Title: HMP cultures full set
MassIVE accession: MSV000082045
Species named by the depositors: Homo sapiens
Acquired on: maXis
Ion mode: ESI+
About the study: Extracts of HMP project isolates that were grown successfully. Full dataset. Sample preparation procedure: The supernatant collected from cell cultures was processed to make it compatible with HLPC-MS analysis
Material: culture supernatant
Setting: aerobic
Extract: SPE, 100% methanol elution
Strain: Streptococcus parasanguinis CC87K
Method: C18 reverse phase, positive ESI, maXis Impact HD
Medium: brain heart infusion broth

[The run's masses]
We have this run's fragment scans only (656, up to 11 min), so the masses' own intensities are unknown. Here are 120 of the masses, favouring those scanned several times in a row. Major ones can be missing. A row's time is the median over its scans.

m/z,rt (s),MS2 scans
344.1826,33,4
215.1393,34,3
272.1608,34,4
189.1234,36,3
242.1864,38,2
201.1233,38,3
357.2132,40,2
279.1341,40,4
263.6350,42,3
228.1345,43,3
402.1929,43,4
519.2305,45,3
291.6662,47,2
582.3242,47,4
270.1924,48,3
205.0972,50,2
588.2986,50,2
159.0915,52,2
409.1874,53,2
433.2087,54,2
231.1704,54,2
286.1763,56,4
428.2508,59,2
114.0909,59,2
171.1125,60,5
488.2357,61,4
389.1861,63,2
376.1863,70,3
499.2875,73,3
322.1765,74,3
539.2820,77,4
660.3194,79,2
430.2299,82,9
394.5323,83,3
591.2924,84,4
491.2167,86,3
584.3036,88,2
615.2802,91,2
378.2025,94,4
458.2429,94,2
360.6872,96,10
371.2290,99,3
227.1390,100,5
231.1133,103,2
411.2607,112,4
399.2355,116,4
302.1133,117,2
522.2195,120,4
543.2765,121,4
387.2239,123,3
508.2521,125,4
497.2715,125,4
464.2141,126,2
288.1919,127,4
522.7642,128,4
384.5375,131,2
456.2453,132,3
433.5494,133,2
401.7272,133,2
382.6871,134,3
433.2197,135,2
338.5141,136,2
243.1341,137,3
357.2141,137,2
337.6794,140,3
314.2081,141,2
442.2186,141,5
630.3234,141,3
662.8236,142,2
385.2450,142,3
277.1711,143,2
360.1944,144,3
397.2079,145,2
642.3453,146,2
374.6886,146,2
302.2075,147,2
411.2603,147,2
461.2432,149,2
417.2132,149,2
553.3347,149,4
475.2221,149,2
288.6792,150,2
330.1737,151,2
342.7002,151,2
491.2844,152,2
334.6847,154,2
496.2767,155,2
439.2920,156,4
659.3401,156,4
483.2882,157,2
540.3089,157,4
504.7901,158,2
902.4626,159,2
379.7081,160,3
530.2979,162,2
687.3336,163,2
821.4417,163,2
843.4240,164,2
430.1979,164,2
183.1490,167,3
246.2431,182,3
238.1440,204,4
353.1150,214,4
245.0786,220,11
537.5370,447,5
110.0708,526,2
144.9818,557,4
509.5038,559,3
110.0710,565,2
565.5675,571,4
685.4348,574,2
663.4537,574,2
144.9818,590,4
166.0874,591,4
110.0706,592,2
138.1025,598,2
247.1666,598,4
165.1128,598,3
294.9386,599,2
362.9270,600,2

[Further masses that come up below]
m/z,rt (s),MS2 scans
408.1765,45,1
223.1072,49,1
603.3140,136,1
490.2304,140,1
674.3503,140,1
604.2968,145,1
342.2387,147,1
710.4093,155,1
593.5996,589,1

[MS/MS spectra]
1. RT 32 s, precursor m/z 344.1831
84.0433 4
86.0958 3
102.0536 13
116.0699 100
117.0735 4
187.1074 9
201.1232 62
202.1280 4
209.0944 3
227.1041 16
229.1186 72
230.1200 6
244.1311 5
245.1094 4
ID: Tentatively Val-Glu-Pro, CC(C)C(N)C(=O)NC(CCC(=O)O)C(=O)N1CCCC1C(=O)O or a related isomer (C15H25N3O6, [M+H]+). Estimated probability 0.65. Likely class: Carboxylic acids and derivatives.

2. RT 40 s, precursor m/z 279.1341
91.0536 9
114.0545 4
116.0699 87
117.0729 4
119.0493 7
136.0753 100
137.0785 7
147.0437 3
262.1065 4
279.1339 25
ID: Putatively tyrosyl-proline (C14H18N2O4, [M+H]+): c1(O)ccc(CC(N)C(=O)N2CCCC2C(=O)O)cc1

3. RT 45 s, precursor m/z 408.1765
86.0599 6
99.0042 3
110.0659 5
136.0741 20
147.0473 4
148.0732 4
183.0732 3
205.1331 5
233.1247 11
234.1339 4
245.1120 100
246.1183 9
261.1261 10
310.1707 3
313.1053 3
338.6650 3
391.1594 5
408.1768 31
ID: Tentatively Tyr-Pro-Glu, NC(Cc1ccc(O)cc1)C(=O)N1CCCC1C(=O)NC(CCC(=O)O)C(=O)O or a related isomer (C19H25N3O7, [M+H]+). Estimated probability 0.52.
Ranked candidates for C19H25N3O7 [M+H]+:
0.43 Tyr-Pro-Glu, NC(Cc1ccc(O)cc1)C(=O)N1CCCC1C(=O)NC(CCC(=O)O)C(=O)O
0.57 none of these

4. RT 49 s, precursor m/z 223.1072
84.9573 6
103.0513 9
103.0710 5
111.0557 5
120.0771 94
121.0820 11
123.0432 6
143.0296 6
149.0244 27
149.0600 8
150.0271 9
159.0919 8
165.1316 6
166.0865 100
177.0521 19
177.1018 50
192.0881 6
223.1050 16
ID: Losses from the precursor: CH2O2 to 177.1018. Likely Glycyl-phenylalanine, NCC(=O)NC(Cc1ccccc1)C(=O)O or a close isomer (C11H14N2O3, [M+H]+). Estimated probability 0.89. Likely class: Carboxylic acids and derivatives.

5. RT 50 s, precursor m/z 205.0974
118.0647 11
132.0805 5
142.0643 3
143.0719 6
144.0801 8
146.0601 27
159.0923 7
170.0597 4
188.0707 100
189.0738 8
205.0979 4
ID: Neutral formula C11H12N2O2 ([M+H]+); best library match Tryptophan, SMILES NC(Cc1c[nH]c2ccccc12)C(=O)O. Could also be O=C(O)CNCc1c[nH]c2ccccc12.

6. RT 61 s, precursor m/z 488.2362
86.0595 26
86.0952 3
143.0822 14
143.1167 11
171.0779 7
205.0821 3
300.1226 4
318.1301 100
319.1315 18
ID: Tentatively CC(C)CC(NC(=O)CN)C(=O)N1CC(O)CC1C(=O)NCC(=O)NC(CCC(=O)O)C(=O)O or a related isomer (C20H33N5O9, [M+H]+). Estimated probability 0.51.
Ranked candidates for C20H33N5O9 [M+H]+:
0.41 CC(C)CC(NC(=O)CN)C(=O)N1CC(O)CC1C(=O)NCC(=O)NC(CCC(=O)O)C(=O)O
0.04 CCC(C)C(NC(=O)CN)C(=O)N1CC(O)CC1C(=O)NCC(=O)NC(CCC(=O)O)C(=O)O (in silico)
0.55 none of these

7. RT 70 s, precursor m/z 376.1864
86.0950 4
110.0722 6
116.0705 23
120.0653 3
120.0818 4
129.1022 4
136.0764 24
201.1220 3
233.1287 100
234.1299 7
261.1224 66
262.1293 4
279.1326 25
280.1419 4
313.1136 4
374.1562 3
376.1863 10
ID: Likely Pro-Tyr-Pro, O=C(NC(Cc1ccc(O)cc1)C(=O)N1CCCC1C(=O)O)C1CCCN1 or a close isomer (C19H25N3O5, [M+H]+). Estimated probability 0.72.

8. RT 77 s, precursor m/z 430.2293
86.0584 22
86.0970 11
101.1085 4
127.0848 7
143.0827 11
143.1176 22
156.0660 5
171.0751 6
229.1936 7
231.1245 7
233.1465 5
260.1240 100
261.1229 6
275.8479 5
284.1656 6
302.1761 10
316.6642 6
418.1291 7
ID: C18H32N5O7+; most likely C18H31N5O7 as [M+H]+. No structure assigned. Estimated probability 0.91. Likely class: Carboxylic acids and derivatives.

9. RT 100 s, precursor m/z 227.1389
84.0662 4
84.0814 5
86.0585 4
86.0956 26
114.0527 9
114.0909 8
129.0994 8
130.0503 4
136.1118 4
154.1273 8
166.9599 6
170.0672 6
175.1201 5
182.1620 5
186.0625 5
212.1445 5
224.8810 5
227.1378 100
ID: C11H19N2O3+; most likely C11H18N2O3 as [M+H]+. No structure assigned.

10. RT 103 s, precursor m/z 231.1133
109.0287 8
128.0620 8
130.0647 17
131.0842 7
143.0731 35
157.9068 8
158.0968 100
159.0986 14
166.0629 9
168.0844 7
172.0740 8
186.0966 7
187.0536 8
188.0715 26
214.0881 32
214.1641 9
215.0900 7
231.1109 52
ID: [M+H]+ of C13H14N2O2, probably Tetrahydroharman-3-carboxylic acid, CC1NC(C(=O)O)Cc2c1[nH]c1ccccc21. Estimated probability 0.80. Likely class: Harmala alkaloids. A better scan would help confirm this.
Ranked candidates for C13H14N2O2 [M+H]+:
0.80 Tetrahydroharman-3-carboxylic acid, CC1NC(C(=O)O)Cc2c1[nH]c1ccccc21
0.20 none of these

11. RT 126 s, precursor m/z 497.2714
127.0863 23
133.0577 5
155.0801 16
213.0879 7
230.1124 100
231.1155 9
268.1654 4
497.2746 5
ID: Tentatively CCC(C)C(NC(=O)C1CCCN1C(=O)CN)C(=O)N1CCCC1C(=O)NC(CC(N)=O)C(=O)O or a related isomer (C22H36N6O7, [M+H]+). Estimated probability 0.52. Likely class: Polypeptides.

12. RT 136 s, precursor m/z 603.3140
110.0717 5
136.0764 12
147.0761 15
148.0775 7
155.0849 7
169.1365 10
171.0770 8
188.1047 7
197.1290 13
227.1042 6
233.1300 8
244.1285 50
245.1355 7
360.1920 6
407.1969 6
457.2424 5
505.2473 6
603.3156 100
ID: Likely CC(C)C(N)C(=O)N1CCCC1C(=O)NC(Cc1ccc(O)cc1)C(=O)N1CCCC1C(=O)NC(CCC(N)=O)C(=O)O or a close isomer (C29H42N6O8, [M+H]+). Estimated probability 0.72. Likely class: Polypeptides.

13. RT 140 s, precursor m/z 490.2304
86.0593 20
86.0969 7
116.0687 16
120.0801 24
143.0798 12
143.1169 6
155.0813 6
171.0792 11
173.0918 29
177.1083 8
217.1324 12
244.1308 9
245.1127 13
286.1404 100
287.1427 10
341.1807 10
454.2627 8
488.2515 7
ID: Tentatively Gly-Phe-Hyp-Gly-Pro, NCC(=O)NC(Cc1ccccc1)C(=O)N1CC(O)CC1C(=O)NCC(=O)N1CCCC1C(=O)O or a related isomer (C23H31N5O7, [M+H]+). Estimated probability 0.58. Likely class: Carboxylic acids and derivatives.

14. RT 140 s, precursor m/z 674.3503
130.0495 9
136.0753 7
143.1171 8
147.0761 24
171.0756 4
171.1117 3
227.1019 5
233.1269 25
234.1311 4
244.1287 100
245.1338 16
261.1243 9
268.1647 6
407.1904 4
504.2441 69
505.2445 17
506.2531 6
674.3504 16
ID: Tentatively CC(N)C(=O)NC(C(=O)N1CCCC1C(=O)NC(Cc1ccc(O)cc1)C(=O)N1CCCC1C(=O)NC(CCC(N)=O)C(=O)O)C(C)C or a related isomer (C32H47N7O9, [M+H]+). Estimated probability 0.50.

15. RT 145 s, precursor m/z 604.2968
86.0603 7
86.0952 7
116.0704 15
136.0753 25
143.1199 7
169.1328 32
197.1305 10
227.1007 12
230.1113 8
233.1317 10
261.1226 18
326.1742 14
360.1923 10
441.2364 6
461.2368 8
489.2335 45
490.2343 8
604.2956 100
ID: Tentatively beta-casochemotide-1, CC(C)C(NC(=O)C1CCCN1C(=O)C(N)Cc1ccc(O)cc1)C(=O)NC(CCC(=O)O)C(=O)N1CCCC1C(=O)O or a related isomer (C29H41N5O9, [M+H]+). Estimated probability 0.66. Likely class: Polypeptides.

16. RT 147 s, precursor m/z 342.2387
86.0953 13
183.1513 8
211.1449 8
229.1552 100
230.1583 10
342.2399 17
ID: Tentatively diprotin A, CCC(C)C(N)C(=O)N1CCCC1C(=O)NC(C(=O)O)C(C)CC or a related isomer (C17H31N3O4, [M+H]+). A better scan would help confirm this. Estimated probability 0.58.
Ranked candidates for C17H31N3O4 [M+H]+:
0.14 diprotin A, CCC(C)C(N)C(=O)N1CCCC1C(=O)NC(C(=O)O)C(C)CC
0.86 none of these

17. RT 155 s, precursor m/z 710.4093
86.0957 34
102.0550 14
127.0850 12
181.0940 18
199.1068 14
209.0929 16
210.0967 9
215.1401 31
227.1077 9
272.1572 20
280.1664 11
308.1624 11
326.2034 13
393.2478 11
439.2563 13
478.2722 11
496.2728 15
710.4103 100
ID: Tentatively CC(C)CC(NC(=O)C(NC(=O)C1CCCN1C(=O)C(N)CCC(=O)O)C(C)C)C(=O)NCC(=O)N1CCCC1C(=O)NC(C(=O)O)C(C)C or a related isomer (C33H55N7O10, [M+H]+). Estimated probability 0.51. Likely class: Polypeptides. A better scan would help confirm this.

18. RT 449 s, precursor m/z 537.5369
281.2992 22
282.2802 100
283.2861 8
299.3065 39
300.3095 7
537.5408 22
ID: Tentatively N-[2-(hexadecanoylamino)ethyl]hexadecanamide, CCCCCCCCCCCCCCCC(=O)NCCNC(=O)CCCCCCCCCCCCCCC or a related isomer (C34H68N2O2, [M+H]+). Estimated probability 0.67. Likely class: Fatty Acyls.

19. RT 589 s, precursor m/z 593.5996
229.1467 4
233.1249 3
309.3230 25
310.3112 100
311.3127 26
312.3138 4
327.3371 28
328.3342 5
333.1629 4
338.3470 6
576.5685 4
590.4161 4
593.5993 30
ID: Tentatively CCCCCCCCCCCCCCCCCC(=O)NCCNC(=O)CCCCCCCCCCCCCCCCC or a related isomer (C38H76N2O2, [M+H]+). Estimated probability 0.61. Likely class: Fatty Acyls. A better scan would help confirm this.

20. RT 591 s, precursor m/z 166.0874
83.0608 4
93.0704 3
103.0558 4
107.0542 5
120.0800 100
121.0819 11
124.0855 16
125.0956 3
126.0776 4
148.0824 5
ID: [M+H]+ of C9H11NO2, probably Phenylalanine, NC(Cc1ccccc1)C(=O)O. Estimated probability 0.87. Likely class: Carboxylic acids and derivatives.
Ranked candidates for C9H11NO2 [M+H]+:
0.87 Phenylalanine, NC(Cc1ccccc1)C(=O)O
0.13 none of these

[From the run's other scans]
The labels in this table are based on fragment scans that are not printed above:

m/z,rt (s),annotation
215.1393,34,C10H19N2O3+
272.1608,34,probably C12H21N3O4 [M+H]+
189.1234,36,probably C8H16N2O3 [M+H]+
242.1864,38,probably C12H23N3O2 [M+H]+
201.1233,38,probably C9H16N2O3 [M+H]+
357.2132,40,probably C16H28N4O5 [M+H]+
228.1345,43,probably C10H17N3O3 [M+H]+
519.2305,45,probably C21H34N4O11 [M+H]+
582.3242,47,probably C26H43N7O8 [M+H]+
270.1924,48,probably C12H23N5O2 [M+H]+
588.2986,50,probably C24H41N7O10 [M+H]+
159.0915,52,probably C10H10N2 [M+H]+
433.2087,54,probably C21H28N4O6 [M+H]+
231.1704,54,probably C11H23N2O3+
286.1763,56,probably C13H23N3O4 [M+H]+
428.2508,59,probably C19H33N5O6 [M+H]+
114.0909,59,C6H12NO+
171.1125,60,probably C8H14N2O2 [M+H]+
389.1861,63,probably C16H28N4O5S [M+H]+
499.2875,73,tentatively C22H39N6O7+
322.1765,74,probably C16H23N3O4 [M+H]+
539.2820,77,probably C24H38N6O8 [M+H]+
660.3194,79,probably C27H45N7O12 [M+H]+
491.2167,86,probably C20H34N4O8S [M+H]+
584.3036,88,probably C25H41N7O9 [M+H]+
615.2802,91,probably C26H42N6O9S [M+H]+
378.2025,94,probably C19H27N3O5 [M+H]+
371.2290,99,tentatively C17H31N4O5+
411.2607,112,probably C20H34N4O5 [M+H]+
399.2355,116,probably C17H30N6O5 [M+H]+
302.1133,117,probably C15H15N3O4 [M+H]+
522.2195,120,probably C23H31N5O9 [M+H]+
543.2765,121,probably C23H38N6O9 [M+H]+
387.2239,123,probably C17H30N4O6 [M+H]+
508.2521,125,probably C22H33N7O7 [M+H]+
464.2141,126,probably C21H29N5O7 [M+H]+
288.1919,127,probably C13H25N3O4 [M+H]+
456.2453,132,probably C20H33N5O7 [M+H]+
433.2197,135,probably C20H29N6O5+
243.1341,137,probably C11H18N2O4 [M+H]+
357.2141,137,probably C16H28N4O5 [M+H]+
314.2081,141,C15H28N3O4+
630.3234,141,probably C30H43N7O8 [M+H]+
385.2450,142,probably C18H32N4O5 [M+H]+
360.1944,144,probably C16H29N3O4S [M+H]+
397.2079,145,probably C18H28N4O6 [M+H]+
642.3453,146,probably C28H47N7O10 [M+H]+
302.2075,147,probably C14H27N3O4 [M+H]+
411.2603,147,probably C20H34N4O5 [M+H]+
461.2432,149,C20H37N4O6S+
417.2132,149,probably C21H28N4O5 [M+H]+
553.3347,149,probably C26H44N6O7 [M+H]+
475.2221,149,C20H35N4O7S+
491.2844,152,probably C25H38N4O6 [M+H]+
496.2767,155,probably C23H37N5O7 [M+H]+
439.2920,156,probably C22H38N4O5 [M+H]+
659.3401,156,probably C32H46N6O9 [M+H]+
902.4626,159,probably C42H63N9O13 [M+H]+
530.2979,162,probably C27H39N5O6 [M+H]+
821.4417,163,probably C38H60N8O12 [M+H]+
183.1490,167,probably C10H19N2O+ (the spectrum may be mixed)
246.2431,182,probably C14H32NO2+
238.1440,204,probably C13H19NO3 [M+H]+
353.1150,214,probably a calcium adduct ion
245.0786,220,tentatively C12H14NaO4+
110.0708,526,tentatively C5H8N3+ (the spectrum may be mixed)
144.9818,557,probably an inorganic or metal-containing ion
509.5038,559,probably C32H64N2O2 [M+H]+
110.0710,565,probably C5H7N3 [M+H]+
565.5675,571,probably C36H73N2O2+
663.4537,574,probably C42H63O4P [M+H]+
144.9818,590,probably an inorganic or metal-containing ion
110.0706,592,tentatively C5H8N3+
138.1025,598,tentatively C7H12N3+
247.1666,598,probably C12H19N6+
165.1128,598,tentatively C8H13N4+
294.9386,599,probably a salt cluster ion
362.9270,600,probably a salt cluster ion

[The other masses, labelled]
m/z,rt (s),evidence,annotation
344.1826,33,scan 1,"tentatively Val-Glu-Pro or an isomer, C15H25N3O6 [M+H]+"
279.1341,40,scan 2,"putatively tyrosyl-proline, C14H18N2O4 [M+H]+"
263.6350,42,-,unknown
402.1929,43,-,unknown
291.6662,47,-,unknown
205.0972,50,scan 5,"putatively Tryptophan or an isomer, C11H12N2O2 [M+H]+"
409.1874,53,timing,probably [2M+H]+ of the molecule that gives 205.0972 (putatively Tryptophan or an isomer)
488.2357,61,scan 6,"tentatively CC(C)CC(NC(=O)CN)C(=O)N1CC(O)CC1C(=O)NCC(=O)NC(CCC(=O)O)C(=O)O or an isomer, C20H33N5O9 [M+H]+"
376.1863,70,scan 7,"likely Pro-Tyr-Pro or an isomer, C19H25N3O5 [M+H]+"
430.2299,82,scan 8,probably C18H31N5O7 [M+H]+
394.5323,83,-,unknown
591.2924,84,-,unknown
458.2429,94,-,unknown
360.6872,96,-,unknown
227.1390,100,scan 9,probably C11H18N2O3 [M+H]+
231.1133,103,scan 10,"likely Tetrahydroharman-3-carboxylic acid, C13H14N2O2 [M+H]+"
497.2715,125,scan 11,"tentatively CCC(C)C(NC(=O)C1CCCN1C(=O)CN)C(=O)N1CCCC1C(=O)NC(CC(N)=O)C(=O)O or an isomer, C22H36N6O7 [M+H]+"
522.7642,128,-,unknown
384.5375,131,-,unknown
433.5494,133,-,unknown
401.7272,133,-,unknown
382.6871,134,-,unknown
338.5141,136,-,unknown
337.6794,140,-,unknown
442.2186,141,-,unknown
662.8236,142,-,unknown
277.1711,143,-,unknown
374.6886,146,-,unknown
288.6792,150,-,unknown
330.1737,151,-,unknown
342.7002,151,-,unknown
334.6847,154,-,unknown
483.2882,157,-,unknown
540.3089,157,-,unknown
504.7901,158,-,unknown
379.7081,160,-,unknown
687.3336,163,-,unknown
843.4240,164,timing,probably [M+Na]+ of the molecule that gives 821.4417 (C38H60N8O12)
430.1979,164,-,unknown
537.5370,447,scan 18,"tentatively N-[2-(hexadecanoylamino)ethyl]hexadecanamide or an isomer, C34H68N2O2 [M+H]+, usually a lab contaminant"
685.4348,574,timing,probably [M+Na]+ of the molecule that gives 663.4537 (C42H63O4P)
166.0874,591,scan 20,"likely Phenylalanine, C9H11NO2 [M+H]+"
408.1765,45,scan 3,"tentatively Tyr-Pro-Glu or an isomer, C19H25N3O7 [M+H]+"
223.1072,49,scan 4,"likely Glycyl-phenylalanine or an isomer, C11H14N2O3 [M+H]+"
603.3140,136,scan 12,"likely CC(C)C(N)C(=O)N1CCCC1C(=O)NC(Cc1ccc(O)cc1)C(=O)N1CCCC1C(=O)NC(CCC(N)=O)C(=O)O or an isomer, C29H42N6O8 [M+H]+"
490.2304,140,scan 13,"tentatively Gly-Phe-Hyp-Gly-Pro or an isomer, C23H31N5O7 [M+H]+"
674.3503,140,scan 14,"tentatively CC(N)C(=O)NC(C(=O)N1CCCC1C(=O)NC(Cc1ccc(O)cc1)C(=O)N1CCCC1C(=O)NC(CCC(N)=O)C(=O)O)C(C)C or an isomer, C32H47N7O9 [M+H]+"
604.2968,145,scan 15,"tentatively beta-casochemotide-1 or an isomer, C29H41N5O9 [M+H]+"
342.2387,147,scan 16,"tentatively diprotin A or an isomer, C17H31N3O4 [M+H]+"
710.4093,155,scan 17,"tentatively CC(C)CC(NC(=O)C(NC(=O)C1CCCN1C(=O)C(N)CCC(=O)O)C(C)C)C(=O)NCC(=O)N1CCCC1C(=O)NC(C(=O)O)C(C)C or an isomer, C33H55N7O10 [M+H]+"
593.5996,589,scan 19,"tentatively CCCCCCCCCCCCCCCCCC(=O)NCCNC(=O)CCCCCCCCCCCCCCCCC or an isomer, C38H76N2O2 [M+H]+, usually a lab contaminant"

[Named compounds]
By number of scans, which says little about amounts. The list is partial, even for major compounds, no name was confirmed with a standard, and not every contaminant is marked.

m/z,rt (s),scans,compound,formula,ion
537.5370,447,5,"tentatively N-[2-(hexadecanoylamino)ethyl]hexadecanamide or an isomer, usually a lab contaminant",C34H68N2O2,[M+H]+
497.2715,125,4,tentatively CCC(C)C(NC(=O)C1CCCN1C(=O)CN)C(=O)N1CCCC1C(=O)NC(CC(N)=O)C(=O)O or an isomer,C22H36N6O7,[M+H]+
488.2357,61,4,tentatively CC(C)CC(NC(=O)CN)C(=O)N1CC(O)CC1C(=O)NCC(=O)NC(CCC(=O)O)C(=O)O or an isomer,C20H33N5O9,[M+H]+
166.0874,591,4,likely Phenylalanine,C9H11NO2,[M+H]+
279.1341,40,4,putatively tyrosyl-proline,C14H18N2O4,[M+H]+
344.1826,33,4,tentatively Val-Glu-Pro or an isomer,C15H25N3O6,[M+H]+
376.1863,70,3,likely Pro-Tyr-Pro or an isomer,C19H25N3O5,[M+H]+
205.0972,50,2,putatively Tryptophan or an isomer,C11H12N2O2,[M+H]+
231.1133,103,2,likely Tetrahydroharman-3-carboxylic acid,C13H14N2O2,[M+H]+
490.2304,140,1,tentatively Gly-Phe-Hyp-Gly-Pro or an isomer,C23H31N5O7,[M+H]+
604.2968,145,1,tentatively beta-casochemotide-1 or an isomer,C29H41N5O9,[M+H]+
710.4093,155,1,tentatively CC(C)CC(NC(=O)C(NC(=O)C1CCCN1C(=O)C(N)CCC(=O)O)C(C)C)C(=O)NCC(=O)N1CCCC1C(=O)NC(C(=O)O)C(C)C or an isomer,C33H55N7O10,[M+H]+
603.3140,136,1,likely CC(C)C(N)C(=O)N1CCCC1C(=O)NC(Cc1ccc(O)cc1)C(=O)N1CCCC1C(=O)NC(CCC(N)=O)C(=O)O or an isomer,C29H42N6O8,[M+H]+
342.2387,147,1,tentatively diprotin A or an isomer,C17H31N3O4,[M+H]+
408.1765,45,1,tentatively Tyr-Pro-Glu or an isomer,C19H25N3O7,[M+H]+
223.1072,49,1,likely Glycyl-phenylalanine or an isomer,C11H14N2O3,[M+H]+
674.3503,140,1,tentatively CC(N)C(=O)NC(C(=O)N1CCCC1C(=O)NC(Cc1ccc(O)cc1)C(=O)N1CCCC1C(=O)NC(CCC(N)=O)C(=O)O)C(C)C or an isomer,C32H47N7O9,[M+H]+
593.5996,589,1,"tentatively CCCCCCCCCCCCCCCCCC(=O)NCCNC(=O)CCCCCCCCCCCCCCCCC or an isomer, usually a lab contaminant",C38H76N2O2,[M+H]+